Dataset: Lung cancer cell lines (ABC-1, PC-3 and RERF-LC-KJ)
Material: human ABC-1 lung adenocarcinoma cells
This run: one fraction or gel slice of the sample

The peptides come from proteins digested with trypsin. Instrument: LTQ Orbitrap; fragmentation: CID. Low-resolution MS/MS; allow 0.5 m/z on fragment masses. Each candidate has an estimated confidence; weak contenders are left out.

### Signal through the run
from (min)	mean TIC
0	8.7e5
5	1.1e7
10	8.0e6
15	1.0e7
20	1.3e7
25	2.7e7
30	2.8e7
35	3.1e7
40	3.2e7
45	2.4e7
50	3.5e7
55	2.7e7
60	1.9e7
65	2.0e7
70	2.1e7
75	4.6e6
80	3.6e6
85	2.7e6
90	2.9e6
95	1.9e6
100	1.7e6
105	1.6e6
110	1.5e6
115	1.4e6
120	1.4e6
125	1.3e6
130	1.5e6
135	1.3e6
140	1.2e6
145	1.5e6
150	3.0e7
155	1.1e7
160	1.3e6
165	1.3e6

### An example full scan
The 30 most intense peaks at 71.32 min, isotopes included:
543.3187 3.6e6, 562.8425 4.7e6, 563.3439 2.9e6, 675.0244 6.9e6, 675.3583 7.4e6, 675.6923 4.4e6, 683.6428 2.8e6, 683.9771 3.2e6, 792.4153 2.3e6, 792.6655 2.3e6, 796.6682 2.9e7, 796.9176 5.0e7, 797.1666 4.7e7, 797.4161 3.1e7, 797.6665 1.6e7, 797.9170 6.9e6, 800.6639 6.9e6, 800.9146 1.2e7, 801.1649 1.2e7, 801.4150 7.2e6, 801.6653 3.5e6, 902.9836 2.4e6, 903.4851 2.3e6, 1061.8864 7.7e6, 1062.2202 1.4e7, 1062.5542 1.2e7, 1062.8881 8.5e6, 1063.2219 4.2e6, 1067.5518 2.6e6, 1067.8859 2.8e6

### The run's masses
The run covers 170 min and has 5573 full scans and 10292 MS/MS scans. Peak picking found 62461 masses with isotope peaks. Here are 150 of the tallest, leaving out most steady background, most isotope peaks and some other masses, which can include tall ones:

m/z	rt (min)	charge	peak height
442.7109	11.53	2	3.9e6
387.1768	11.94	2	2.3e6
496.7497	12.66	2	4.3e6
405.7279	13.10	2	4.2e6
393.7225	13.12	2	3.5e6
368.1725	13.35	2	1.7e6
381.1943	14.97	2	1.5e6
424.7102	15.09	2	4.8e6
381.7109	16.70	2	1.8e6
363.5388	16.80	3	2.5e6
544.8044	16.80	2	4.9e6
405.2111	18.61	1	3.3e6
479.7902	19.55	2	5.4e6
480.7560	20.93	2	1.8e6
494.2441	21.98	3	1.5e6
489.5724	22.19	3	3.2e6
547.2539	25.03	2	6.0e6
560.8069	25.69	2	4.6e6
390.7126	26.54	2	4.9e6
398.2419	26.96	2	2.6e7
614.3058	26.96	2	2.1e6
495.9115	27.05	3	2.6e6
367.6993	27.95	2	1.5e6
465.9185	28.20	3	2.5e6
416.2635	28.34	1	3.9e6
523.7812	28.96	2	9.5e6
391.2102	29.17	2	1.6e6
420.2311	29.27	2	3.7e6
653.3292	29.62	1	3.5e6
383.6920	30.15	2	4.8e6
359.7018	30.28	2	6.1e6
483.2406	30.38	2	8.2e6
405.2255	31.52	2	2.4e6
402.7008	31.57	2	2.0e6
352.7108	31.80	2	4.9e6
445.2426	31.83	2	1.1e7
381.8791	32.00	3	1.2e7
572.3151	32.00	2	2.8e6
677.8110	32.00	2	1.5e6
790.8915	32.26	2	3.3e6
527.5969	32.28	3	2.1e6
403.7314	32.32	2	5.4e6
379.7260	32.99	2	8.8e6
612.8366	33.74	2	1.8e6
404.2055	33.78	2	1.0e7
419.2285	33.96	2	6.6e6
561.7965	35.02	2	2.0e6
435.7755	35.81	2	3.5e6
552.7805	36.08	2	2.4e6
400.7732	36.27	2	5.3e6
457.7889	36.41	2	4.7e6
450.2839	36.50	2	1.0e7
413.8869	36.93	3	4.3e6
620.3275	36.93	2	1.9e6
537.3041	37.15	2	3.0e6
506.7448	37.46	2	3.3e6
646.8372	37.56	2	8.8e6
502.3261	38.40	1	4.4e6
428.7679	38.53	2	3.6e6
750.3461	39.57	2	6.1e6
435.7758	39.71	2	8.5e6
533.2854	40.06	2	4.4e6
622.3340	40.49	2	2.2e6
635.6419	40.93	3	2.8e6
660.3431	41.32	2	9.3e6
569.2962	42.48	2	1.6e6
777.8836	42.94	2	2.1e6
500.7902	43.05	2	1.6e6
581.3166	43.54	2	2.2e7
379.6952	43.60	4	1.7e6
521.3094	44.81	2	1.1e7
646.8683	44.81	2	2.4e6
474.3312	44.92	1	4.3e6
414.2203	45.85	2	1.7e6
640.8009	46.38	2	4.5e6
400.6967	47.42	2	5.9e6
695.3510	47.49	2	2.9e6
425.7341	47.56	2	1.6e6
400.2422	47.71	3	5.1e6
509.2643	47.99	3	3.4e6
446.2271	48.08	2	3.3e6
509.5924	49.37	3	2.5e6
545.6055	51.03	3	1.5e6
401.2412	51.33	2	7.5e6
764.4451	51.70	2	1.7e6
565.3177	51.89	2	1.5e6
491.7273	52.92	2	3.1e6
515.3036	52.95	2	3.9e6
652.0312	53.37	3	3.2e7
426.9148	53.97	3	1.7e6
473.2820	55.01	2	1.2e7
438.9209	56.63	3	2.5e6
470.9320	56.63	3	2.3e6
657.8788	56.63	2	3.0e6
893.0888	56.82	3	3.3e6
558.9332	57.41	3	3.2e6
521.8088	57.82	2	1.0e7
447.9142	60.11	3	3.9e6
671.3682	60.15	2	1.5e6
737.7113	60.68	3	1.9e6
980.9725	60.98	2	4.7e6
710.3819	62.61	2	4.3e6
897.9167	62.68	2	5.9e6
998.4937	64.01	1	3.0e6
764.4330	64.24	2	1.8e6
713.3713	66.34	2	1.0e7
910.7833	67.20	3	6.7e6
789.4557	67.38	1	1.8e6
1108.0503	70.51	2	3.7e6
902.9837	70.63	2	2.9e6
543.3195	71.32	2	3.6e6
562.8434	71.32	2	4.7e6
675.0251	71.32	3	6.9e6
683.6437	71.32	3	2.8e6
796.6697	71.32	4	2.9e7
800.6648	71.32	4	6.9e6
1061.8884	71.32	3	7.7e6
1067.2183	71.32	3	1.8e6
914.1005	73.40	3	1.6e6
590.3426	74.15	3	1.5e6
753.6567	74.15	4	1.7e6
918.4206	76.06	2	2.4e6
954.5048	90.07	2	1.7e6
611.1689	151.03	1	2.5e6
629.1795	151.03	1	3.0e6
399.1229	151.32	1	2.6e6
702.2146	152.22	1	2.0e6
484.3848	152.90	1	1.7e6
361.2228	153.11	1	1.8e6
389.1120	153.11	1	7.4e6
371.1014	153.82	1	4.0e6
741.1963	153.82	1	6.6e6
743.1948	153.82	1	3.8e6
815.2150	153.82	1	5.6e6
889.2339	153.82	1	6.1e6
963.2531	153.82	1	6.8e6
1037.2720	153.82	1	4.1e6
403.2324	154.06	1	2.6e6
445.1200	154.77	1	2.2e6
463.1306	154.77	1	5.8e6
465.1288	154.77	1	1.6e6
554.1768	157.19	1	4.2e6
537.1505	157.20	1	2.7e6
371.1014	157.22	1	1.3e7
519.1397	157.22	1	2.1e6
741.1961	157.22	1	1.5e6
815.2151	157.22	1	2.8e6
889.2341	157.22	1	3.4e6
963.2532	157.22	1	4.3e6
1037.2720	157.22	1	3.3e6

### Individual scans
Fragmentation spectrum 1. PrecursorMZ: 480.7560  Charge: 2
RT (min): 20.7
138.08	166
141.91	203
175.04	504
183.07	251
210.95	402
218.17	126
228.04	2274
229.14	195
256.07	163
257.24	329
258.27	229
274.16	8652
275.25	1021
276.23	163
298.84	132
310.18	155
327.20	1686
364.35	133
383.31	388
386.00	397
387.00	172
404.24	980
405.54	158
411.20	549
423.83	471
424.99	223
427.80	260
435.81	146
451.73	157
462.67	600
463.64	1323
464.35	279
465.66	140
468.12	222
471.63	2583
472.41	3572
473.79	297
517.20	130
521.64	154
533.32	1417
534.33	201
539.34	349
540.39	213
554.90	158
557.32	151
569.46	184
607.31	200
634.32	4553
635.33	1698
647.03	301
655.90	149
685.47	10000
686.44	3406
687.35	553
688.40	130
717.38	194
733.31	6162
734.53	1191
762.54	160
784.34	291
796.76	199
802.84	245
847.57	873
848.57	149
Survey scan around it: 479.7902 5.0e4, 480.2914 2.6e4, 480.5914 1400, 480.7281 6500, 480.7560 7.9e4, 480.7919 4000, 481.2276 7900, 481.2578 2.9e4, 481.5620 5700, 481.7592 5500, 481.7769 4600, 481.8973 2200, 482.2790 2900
Best hit: LNVTEQEK (confidence 99%)
From: Alpha-enolase (ENO1, P06733)
Labelled peaks: 404.24: y3, 533.32: y4, 634.32: y5, 733.31: y6, 847.57: y7, 228.04: b2, 327.20: b3, 685.47: b6, 411.20: b4-NH3, 539.34: b5-H2O, 471.63: p-H2O++, 534.33: y4 isotope, 635.33: y5 isotope, 686.44: b6 isotope, 848.57: y7 isotope

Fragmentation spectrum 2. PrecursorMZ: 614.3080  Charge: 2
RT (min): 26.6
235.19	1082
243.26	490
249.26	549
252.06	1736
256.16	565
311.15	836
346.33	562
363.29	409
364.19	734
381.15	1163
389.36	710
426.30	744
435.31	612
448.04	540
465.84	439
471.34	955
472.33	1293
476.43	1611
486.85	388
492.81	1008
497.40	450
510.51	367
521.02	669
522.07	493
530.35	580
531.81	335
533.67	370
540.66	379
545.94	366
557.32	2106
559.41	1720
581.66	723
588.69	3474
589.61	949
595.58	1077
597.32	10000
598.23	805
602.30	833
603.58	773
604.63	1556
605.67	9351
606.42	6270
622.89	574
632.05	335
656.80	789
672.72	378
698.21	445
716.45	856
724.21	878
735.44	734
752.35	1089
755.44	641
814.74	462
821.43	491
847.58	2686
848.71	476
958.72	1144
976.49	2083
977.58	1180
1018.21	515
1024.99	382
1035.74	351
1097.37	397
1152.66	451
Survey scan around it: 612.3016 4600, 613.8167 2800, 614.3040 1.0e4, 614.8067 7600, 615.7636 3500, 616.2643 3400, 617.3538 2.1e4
Best hit: NHEEEISTLR (confidence 99%)
From: Keratin, type I cytoskeletal 19 (KRT19, P08727) (or a close relative)
Labelled peaks: 389.36: y3, 476.43: y4, 847.58: y7, 976.49: y8, 557.32: y9++, 252.06: b2, 381.15: b3, 752.35: b6, 235.19: b2-NH3, 363.29: b3-H2O, 364.19: b3-NH3, 735.44: b6-NH3, 821.43: b7-H2O, 605.67: p-H2O++, 848.71: y7 isotope, 977.58: y8 isotope

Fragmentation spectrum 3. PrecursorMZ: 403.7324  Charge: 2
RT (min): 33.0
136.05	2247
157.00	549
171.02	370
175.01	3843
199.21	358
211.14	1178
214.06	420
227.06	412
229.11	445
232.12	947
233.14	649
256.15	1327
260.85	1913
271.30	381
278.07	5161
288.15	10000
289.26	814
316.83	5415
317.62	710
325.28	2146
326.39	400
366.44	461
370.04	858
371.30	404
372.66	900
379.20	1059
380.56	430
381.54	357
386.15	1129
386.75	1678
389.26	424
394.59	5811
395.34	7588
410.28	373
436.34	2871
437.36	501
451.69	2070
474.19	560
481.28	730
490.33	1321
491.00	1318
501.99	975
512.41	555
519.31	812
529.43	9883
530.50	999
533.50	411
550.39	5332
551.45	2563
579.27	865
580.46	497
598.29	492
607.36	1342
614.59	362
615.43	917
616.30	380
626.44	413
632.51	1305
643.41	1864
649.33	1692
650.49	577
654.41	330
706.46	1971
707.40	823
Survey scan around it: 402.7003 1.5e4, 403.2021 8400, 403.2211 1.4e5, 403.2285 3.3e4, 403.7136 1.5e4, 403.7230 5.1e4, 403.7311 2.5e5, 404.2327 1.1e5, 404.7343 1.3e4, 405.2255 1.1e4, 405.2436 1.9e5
Best hit: VGVVGYGR (confidence 99%)
From: Aspartate dehydrogenase domain-containing protein (ASPDH, A6ND91)
Labelled peaks: 175.01: y1, 232.12: y2, 256.15: b3, 632.51: b7, 614.59: b7-H2O, 394.59: p-H2O++, 136.05: Y immonium

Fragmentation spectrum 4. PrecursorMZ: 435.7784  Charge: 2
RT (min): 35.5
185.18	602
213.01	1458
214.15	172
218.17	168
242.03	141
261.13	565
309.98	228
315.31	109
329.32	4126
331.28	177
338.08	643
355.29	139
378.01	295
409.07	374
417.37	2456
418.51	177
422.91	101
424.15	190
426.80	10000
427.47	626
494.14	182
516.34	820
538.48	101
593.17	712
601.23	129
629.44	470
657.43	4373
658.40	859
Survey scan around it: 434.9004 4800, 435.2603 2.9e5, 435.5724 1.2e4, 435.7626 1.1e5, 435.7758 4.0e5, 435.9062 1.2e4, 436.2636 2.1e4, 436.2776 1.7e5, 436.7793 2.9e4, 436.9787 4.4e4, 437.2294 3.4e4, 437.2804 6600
Best hit: QLIVGVNK (confidence 95%)
From: Elongation factor 1-alpha 1 (EEF1A1, P68104) (or a close relative)
Labelled peaks: 261.13: y2, 417.37: y4, 516.34: y5, 629.44: y6, 426.80: p-H2O++, 418.51: y4 isotope

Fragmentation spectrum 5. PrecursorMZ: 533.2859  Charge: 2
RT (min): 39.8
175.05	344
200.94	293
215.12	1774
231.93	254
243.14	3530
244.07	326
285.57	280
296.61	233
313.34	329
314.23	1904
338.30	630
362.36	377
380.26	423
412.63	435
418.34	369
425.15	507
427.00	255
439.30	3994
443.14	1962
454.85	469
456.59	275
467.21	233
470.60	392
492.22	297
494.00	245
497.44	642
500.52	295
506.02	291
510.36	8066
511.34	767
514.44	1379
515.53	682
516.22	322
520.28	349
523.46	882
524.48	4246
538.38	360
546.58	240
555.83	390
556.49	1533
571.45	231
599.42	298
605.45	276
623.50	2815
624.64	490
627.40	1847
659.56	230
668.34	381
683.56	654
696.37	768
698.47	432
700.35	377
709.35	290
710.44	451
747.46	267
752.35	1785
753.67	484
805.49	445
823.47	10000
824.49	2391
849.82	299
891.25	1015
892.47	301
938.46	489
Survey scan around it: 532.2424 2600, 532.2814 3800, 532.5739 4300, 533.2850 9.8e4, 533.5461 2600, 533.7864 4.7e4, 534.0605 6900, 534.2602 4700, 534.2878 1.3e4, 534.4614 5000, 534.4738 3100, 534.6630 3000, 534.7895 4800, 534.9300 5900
Best hit: LEAEIATYR (confidence 99%)
From: Keratin, type I cytoskeletal 18 (KRT18, P05783) (or a close relative)
Labelled peaks: 175.05: y1, 338.30: y2, 439.30: y3, 510.36: y4, 623.50: y5, 752.35: y6, 823.47: y7, 243.14: b2, 314.23: b3, 443.14: b4, 556.49: b5, 627.40: b6, 891.25: b8, 492.22: y4-H2O, 605.45: y5-H2O, 805.49: y7-H2O, 538.38: b5-H2O, 710.44: b7-H2O, 215.12: a2, 524.48: p-H2O++, 511.34: y4 isotope, 624.64: y5 isotope, 824.49: y7 isotope

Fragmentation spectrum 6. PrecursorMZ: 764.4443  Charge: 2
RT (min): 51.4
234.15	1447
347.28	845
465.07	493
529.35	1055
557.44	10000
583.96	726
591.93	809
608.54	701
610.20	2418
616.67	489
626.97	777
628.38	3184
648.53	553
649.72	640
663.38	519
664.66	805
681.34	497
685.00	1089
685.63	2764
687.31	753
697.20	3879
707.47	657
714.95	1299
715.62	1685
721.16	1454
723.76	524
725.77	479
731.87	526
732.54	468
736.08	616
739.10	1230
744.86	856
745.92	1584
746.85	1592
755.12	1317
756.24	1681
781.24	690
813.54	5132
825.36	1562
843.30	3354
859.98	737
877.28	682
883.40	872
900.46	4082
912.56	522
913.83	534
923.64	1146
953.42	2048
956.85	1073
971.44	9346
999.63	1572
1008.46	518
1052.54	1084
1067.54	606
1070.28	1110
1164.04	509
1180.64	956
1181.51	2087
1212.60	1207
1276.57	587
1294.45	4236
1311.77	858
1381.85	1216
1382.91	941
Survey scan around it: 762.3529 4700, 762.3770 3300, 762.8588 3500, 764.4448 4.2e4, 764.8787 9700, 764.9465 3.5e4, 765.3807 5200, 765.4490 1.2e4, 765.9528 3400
Best hit: TLTAAAVSGAQPILSK (confidence 99%)
From: Perilipin-3 (PLIN3, O60664)
Labelled peaks: 234.15: y2, 347.28: y3, 557.44: y5, 685.63: y6, 813.54: y8, 900.46: y9, 999.63: y10, 1212.60: y13, 529.35: b6, 628.38: b7, 715.62: b8, 843.30: b10, 971.44: b11, 1181.51: b13, 1294.45: b14, 1381.85: b15, 883.40: y9-NH3, 1052.54: y11-H2O, 610.20: b7-H2O, 825.36: b10-H2O, 953.42: b11-H2O, 1276.57: b14-H2O, 687.31: a8, 1382.91: b15 isotope

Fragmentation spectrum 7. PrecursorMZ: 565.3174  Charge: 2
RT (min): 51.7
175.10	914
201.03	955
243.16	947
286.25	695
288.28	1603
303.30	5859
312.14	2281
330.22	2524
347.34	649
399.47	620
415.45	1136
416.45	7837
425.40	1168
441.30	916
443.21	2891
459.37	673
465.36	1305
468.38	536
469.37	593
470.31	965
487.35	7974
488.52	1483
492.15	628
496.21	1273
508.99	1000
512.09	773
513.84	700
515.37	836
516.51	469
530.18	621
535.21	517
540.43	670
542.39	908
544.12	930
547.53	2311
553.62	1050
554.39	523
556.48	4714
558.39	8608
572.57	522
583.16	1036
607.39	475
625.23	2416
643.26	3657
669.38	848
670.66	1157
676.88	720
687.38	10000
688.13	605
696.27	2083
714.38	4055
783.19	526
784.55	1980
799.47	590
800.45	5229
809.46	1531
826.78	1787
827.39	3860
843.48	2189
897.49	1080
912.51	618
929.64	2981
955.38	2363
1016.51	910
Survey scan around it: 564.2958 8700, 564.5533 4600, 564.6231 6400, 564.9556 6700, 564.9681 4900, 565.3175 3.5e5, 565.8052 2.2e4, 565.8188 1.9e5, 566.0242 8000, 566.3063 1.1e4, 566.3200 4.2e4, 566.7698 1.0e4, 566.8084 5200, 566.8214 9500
Best hit: LSELEAALQR (confidence 99%)
From: Keratin, type II cytoskeletal 8 (KRT8, P05787) (or a close relative)
Labelled peaks: 175.10: y1, 303.30: y2, 416.45: y3, 487.35: y4, 558.39: y5, 687.38: y6, 800.45: y7, 929.64: y8, 465.36: y8++, 1016.51: y9, 508.99: y9++, 201.03: b2, 330.22: b3, 443.21: b4, 643.26: b6, 714.38: b7, 827.39: b8, 955.38: b9, 286.25: y2-NH3, 469.37: y4-H2O, 470.31: y4-NH3, 540.43: y5-H2O, 669.38: y6-H2O, 912.51: y8-NH3, 312.14: b3-H2O, 425.40: b4-H2O, 625.23: b6-H2O, 696.27: b7-H2O, 809.46: b8-H2O, 799.47: a8, 556.48: p-H2O++, 488.52: y4 isotope

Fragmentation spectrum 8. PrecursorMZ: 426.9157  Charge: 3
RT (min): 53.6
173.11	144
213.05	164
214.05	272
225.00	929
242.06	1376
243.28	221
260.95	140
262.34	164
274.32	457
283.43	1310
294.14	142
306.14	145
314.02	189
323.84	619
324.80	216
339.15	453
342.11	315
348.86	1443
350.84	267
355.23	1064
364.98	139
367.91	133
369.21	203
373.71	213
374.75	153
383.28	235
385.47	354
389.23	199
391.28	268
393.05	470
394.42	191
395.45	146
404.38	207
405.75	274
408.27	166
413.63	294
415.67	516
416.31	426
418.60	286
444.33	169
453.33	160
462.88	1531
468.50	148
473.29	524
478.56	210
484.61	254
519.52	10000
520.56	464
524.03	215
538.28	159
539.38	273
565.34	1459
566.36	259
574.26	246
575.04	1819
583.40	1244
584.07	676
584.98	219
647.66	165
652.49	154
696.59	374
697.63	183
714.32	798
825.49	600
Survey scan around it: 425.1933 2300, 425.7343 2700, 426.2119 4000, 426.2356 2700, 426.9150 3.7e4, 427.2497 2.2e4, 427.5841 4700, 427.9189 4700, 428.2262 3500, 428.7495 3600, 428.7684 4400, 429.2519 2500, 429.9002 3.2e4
Best hit: LQIVEMPLAHK (confidence 99%)
From: Serpin H1 (SERPINH1, P50454)
Labelled peaks: 565.34: y5, 825.49: y7, 519.52: y9++, 242.06: b2, 714.32: b6, 225.00: b2-NH3, 283.43: y5++ or b5-H2O++, 348.86: y6++ or b6-H2O++, 355.23: y3 or b3, 462.88: y8++ or b8++, 583.40: b5 or y10++

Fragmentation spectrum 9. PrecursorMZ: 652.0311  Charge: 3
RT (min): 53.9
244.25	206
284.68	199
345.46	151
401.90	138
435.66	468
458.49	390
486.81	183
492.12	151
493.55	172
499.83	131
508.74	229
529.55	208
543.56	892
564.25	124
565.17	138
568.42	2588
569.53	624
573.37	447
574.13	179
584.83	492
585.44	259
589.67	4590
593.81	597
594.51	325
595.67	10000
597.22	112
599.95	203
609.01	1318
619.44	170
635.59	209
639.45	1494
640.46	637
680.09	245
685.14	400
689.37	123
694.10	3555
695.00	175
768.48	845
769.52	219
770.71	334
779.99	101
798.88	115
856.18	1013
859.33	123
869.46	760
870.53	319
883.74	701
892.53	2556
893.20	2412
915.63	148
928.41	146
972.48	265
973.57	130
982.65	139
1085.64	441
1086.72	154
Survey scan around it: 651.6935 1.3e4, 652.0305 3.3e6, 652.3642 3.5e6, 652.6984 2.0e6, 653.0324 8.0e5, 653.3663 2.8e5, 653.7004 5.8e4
Best hit: VAPEEHPVLLTEAPLNPK (confidence 75%); alternatively VAPDEHPILLTEAPLNPK (confidence 20%)
Different peptides fit this precursor.
From: Actin, cytoplasmic 1 (ACTB, P60709) (or a close relative), if the peptide is right
Labelled peaks, taking the likeliest candidate: 244.25: y2, 568.42: y5, 639.45: y6, 768.48: y7, 869.46: y8, 892.53: y16++, 595.67: y16+++, 972.48: b9, 1085.64: b10, 543.56: b10++, 593.81: b11++, 694.10: b13++, 856.18: b16++, 584.83: b11-H2O++, 569.53: y5 isotope, 640.46: y6 isotope, 769.52: y7 isotope, 870.53: y8 isotope, 973.57: b9 isotope, 1086.72: b10 isotope

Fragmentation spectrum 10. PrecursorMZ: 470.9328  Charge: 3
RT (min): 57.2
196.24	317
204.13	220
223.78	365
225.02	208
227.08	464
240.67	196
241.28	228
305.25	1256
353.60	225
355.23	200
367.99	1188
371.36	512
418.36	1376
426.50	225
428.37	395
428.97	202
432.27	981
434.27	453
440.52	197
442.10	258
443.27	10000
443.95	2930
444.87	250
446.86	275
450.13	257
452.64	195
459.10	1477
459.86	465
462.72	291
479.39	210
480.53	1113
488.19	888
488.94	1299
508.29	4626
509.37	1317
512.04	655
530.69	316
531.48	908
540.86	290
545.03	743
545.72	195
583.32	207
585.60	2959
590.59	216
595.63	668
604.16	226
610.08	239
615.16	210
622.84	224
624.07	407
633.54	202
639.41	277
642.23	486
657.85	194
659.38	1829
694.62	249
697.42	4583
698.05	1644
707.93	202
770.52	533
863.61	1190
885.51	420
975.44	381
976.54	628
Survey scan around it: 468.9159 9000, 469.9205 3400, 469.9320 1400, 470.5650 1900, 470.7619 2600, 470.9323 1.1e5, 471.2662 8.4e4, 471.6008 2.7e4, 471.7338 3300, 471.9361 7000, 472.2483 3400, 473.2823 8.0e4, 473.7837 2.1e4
Best hit: QLFHPEQLITGK (confidence 75%); alternatively QIFHPEQLITGK (confidence 20%)
Mass alone cannot separate the I and L versions.
From: Tubulin alpha-1B chain (TUBA1B, P68363) (or a close relative)
Labelled peaks, taking the likeliest candidate: 204.13: y2, 305.25: y3, 418.36: y4, 531.48: y5, 659.38: y6, 885.51: y8, 443.27: y8++, 512.04: y9++, 585.60: y10++, 371.36: b3-H2O, 508.29: b4-H2O, 367.99: b6-H2O++, 488.19: b8-H2O++, 509.37: b4-H2O isotope

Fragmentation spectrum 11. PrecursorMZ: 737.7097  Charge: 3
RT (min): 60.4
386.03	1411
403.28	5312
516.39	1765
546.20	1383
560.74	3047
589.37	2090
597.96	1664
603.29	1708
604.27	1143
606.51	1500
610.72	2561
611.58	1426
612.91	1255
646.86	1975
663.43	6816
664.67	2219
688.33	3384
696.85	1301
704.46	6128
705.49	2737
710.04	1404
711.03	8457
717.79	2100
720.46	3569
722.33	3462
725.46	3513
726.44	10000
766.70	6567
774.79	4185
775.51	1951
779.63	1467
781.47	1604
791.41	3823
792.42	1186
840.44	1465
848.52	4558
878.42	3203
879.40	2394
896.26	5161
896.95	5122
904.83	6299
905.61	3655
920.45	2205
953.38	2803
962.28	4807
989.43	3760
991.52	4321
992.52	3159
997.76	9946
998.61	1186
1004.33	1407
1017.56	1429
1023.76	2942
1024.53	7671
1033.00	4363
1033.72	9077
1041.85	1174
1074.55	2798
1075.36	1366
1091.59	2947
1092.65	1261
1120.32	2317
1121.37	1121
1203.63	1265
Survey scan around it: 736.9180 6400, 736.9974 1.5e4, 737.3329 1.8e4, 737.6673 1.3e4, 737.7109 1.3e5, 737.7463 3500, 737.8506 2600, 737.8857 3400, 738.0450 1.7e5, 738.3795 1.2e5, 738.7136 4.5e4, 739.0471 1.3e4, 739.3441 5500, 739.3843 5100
Best hit: LGEHNIDVLEGNEQFINAAK (confidence 99%)
From: Trypsin (P00761, Sus scrofa), a common contaminant
Labelled peaks: 403.28: y4, 516.39: y5, 663.43: y6, 791.41: y7, 920.45: y8, 1091.59: y10, 546.20: y10++, 610.72: y11++, 878.42: b8, 991.52: b9, 560.74: b10++, 589.37: b11++, 711.03: b13++, 848.52: b15++, 904.83: b16++, 962.28: b17++, 997.76: b18++, 1033.00: b19++, 1074.55: y10-NH3, 774.79: b14++ or y14++, 792.42: y7 isotope, 992.52: b9 isotope, 1075.36: y10-NH3 isotope, 1092.65: y10 isotope

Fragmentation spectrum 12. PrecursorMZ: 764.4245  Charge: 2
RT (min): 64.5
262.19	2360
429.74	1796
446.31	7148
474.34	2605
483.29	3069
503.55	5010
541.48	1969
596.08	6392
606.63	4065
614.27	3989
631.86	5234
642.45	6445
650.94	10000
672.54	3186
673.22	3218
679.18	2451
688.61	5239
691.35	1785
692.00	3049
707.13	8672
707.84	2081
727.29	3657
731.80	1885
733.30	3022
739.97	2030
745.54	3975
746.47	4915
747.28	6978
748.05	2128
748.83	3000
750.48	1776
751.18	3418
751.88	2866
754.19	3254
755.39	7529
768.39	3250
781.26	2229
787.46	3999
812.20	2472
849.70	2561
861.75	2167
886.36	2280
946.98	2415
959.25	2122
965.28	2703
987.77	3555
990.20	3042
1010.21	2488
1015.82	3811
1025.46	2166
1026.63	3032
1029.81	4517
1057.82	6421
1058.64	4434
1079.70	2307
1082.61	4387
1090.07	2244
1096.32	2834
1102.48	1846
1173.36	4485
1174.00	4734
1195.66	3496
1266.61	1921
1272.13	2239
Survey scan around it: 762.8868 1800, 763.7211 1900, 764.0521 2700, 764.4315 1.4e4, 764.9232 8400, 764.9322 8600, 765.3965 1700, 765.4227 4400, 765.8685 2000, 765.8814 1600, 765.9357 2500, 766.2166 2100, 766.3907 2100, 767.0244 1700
Best hit: LAAVDATVNQVLASR (confidence 90%)
From: Protein disulfide-isomerase A6 (PDIA6, Q15084)
Labelled peaks: 262.19: y2, 446.31: y4, 787.46: y7, 987.77: y9, 1058.64: y10, 672.54: y13++, 707.84: y14++, 541.48: b6, 642.45: b7, 1082.61: b11, 1195.66: b12, 1266.61: b13, 755.39: p-H2O++

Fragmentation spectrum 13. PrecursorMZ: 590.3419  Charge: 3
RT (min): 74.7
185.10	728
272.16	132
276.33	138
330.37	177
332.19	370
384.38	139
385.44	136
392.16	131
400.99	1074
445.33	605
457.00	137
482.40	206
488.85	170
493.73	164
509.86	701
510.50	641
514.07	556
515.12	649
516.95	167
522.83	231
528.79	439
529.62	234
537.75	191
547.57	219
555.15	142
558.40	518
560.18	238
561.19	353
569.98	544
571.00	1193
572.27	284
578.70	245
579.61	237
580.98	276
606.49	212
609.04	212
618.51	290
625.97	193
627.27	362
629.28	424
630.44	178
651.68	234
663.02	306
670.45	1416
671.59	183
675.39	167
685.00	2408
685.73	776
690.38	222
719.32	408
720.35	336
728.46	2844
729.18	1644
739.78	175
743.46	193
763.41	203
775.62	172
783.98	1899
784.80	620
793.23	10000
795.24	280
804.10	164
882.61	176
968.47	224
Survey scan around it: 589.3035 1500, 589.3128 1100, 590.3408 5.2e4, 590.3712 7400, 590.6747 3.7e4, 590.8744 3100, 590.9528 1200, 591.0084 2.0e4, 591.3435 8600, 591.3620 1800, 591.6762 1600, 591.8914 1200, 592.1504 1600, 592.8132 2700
Best hit: ALESPERPFLAILGGAK (confidence 99%)
From: Phosphoglycerate kinase 1 (PGK1, P00558)
Labelled peaks: 332.19: y4, 558.40: y6, 629.28: y7, 685.00: y13++, 728.46: y14++, 793.23: y15++, 185.10: b2, 400.99: b4, 627.27: b6, 571.00: b10++, 606.49: b11++, 663.02: b12++, 783.98: y15-H2O++, 630.44: y7 isotope

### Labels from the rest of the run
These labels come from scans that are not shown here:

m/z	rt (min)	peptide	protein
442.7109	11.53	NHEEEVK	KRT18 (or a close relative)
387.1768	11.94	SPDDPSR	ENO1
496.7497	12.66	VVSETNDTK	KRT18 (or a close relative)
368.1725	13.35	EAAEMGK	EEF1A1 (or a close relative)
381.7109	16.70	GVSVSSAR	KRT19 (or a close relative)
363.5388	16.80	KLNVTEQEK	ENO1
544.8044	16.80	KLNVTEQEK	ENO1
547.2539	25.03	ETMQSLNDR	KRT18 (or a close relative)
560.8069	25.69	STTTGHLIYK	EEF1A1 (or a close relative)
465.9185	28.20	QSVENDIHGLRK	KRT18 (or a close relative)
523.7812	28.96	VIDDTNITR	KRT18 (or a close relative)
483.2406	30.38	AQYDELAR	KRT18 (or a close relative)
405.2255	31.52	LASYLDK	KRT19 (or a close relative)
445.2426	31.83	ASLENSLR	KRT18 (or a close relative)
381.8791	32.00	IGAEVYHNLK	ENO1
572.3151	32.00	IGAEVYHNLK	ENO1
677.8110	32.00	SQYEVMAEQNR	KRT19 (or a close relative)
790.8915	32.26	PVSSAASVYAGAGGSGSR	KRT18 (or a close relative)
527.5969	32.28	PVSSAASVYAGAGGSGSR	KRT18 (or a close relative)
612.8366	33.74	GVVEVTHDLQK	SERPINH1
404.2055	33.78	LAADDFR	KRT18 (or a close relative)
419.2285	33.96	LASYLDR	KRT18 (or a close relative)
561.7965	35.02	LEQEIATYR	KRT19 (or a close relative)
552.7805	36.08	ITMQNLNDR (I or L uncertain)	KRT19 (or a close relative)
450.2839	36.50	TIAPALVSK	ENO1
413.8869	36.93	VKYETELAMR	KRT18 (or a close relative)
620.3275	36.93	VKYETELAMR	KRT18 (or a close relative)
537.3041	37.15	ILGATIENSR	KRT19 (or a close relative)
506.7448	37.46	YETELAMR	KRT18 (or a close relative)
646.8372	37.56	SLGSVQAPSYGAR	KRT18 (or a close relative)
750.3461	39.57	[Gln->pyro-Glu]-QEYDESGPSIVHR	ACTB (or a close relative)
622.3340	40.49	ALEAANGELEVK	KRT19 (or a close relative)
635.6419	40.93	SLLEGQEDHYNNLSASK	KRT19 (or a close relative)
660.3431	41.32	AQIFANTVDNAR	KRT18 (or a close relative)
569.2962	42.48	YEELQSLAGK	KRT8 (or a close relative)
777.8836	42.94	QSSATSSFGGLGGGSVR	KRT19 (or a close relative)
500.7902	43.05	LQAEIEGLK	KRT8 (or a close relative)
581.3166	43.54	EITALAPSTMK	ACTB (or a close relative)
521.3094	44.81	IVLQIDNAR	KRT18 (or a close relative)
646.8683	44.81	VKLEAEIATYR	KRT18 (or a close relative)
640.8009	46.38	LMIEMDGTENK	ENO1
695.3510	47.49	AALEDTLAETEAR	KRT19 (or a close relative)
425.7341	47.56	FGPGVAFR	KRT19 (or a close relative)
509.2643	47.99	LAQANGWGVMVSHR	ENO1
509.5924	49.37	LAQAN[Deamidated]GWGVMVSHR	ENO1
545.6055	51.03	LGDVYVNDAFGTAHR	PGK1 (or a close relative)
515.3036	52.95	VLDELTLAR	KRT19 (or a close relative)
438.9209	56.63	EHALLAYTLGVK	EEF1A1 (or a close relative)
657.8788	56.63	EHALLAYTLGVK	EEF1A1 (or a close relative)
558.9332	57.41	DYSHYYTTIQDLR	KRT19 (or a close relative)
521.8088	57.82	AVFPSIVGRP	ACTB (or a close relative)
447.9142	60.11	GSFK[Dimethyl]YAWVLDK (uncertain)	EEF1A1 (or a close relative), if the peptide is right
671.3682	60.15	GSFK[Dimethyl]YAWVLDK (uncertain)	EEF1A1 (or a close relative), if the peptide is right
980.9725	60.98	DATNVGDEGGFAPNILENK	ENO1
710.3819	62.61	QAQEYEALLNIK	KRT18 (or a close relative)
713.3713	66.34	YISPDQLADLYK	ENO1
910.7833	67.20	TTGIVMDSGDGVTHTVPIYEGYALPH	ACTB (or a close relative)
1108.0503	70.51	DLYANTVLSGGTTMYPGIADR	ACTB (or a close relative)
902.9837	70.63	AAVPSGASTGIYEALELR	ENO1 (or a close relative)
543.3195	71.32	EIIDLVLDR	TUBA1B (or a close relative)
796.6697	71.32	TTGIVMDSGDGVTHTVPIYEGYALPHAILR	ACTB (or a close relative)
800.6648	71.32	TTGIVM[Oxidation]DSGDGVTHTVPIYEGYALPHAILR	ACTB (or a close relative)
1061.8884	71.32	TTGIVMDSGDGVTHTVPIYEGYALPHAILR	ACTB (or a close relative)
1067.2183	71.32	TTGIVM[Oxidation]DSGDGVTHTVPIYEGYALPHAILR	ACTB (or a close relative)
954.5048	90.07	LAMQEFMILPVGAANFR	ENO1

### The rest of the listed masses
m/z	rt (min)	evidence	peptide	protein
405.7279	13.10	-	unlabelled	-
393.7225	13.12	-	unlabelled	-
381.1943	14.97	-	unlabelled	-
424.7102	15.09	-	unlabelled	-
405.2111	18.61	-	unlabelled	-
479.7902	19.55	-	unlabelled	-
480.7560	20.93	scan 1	LNVTEQEK	ENO1
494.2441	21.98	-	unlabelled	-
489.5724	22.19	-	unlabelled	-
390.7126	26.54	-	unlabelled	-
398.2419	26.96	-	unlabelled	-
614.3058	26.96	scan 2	NHEEEISTLR	KRT19 (or a close relative)
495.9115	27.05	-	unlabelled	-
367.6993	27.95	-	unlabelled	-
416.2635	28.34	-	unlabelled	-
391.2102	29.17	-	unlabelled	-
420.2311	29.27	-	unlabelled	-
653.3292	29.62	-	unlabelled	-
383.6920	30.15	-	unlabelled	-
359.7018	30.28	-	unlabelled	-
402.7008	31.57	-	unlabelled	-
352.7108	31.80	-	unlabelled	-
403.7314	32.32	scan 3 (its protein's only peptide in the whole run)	VGVVGYGR	ASPDH (rests on one peptide)
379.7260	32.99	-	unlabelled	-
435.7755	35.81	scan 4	QLIVGVNK	EEF1A1 (or a close relative)
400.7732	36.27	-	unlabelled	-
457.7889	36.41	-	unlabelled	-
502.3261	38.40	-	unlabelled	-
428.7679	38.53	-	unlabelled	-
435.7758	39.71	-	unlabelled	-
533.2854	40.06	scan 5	LEAEIATYR	KRT18 (or a close relative)
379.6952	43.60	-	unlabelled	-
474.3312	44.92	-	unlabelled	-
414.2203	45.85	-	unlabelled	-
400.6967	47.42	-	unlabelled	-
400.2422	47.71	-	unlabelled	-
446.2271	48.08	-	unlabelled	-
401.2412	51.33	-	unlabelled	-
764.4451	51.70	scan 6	TLTAAAVSGAQPILSK	PLIN3
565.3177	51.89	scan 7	LSELEAALQR	KRT8 (or a close relative)
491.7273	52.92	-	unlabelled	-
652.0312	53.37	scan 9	VAPEEHPVLLTEAPLNPK (uncertain)	ACTB (or a close relative), if the peptide is right
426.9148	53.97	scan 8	LQIVEMPLAHK	SERPINH1
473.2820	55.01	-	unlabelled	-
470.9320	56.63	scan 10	QLFHPEQLITGK (I or L uncertain)	TUBA1B (or a close relative)
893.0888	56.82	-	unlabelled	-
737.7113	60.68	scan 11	LGEHNIDVLEGNEQFINAAK	Trypsin (P00761) of Sus scrofa, a contaminant
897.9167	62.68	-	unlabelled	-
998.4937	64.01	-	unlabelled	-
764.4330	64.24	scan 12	LAAVDATVNQVLASR	PDIA6
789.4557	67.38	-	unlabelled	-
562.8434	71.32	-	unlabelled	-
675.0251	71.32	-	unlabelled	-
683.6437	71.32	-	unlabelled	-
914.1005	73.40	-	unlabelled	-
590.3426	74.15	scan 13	ALESPERPFLAILGGAK	PGK1
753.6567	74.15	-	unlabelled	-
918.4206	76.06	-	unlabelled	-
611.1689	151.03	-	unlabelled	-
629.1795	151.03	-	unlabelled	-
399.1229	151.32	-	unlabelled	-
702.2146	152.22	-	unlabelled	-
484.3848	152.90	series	likely a PEG-type polymer or detergent, one of a series 44.026 Da apart in neutral mass	-
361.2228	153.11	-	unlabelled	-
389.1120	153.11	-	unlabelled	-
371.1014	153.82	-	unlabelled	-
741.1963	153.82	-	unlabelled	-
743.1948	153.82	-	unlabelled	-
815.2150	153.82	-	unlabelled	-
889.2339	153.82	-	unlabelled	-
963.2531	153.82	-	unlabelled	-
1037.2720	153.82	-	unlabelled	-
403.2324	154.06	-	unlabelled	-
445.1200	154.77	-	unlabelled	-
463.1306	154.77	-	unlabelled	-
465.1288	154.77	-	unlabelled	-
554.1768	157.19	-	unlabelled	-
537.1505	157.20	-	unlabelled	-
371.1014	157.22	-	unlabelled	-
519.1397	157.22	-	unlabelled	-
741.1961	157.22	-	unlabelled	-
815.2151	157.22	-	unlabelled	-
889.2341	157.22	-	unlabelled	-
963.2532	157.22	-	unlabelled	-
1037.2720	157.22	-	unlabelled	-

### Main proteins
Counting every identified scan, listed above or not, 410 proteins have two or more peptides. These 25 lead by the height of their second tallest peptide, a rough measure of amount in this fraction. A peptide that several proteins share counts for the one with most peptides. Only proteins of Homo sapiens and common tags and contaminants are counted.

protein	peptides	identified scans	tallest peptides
Actin, cytoplasmic 1 (ACTB, P60709)	38	279	3.2e7 2.4e7 2.2e7
Keratin, type I cytoskeletal 18 (KRT18, P05783)	38	167	1.1e7 1.1e7 1.0e7
Alpha-enolase (ENO1, P06733)	27	103	1.0e7 1.0e7 7.3e6
Elongation factor 1-alpha 1 (EEF1A1, P68104) (or a close relative)	22	67	9.5e6 7.5e6 6.2e6
Keratin, type I cytoskeletal 19 (KRT19, P08727)	32	80	3.9e6 3.2e6 3.0e6
Tubulin alpha-1B chain (TUBA1B, P68363) (or a close relative)	22	47	3.6e6 2.3e6 2.3e6
Trypsin (P00761, Sus scrofa), a common contaminant	3	9	5.0e6 1.9e6 6.5e5
Serpin H1 (SERPINH1, P50454)	21	43	1.8e6 1.7e6 1.3e6
Keratin, type II cytoskeletal 8 (KRT8, P05787)	28	54	1.6e6 1.6e6 1.5e6
Phosphoglycerate kinase 1 (PGK1, P00558)	20	32	1.5e6 1.5e6 6.4e5
Perilipin-3 (PLIN3, O60664)	16	31	1.7e6 1.3e6 8.8e5
Protein disulfide-isomerase A6 (PDIA6, Q15084)	13	20	1.8e6 1.3e6 7.0e5
Hsc70-interacting protein (ST13, P50502)	11	18	1.3e6 1.2e6 9.4e5
Tubulin beta chain (TUBB, P07437)	20	36	1.1e6 1.1e6 9.7e5
Elongation factor Tu, mitochondrial (TUFM, P49411)	19	24	9.7e5 7.3e5 6.3e5
Elongation factor 1-gamma (EEF1G, P26641)	17	21	7.3e5 6.9e5 5.4e5
Septin-7 (SEPTIN7, Q16181)	14	16	6.8e5 6.6e5 2.5e5
Fructose-bisphosphate aldolase A (ALDOA, P04075)	12	15	8.3e5 6.5e5 4.1e5
Eukaryotic initiation factor 4A-I (EIF4A1, P60842)	17	22	7.3e5 6.4e5 5.0e5
Ornithine aminotransferase, mitochondrial (OAT, P04181)	12	12	1.0e6 6.3e5 6.0e5
Fumarate hydratase, mitochondrial (FH, P07954)	14	20	6.3e5 6.2e5 5.3e5
Glyceraldehyde-3-phosphate dehydrogenase (GAPDH, P04406)	13	18	9.3e5 6.1e5 6.0e5
Keratin, type II cytoskeletal 7 (KRT7, P08729)	20	33	5.9e5 5.8e5 5.8e5
Citrate synthase, mitochondrial (CS, O75390)	6	6	9.0e5 5.6e5 4.0e5
Calumenin (CALU, O43852)	15	23	6.4e5 5.5e5 5.3e5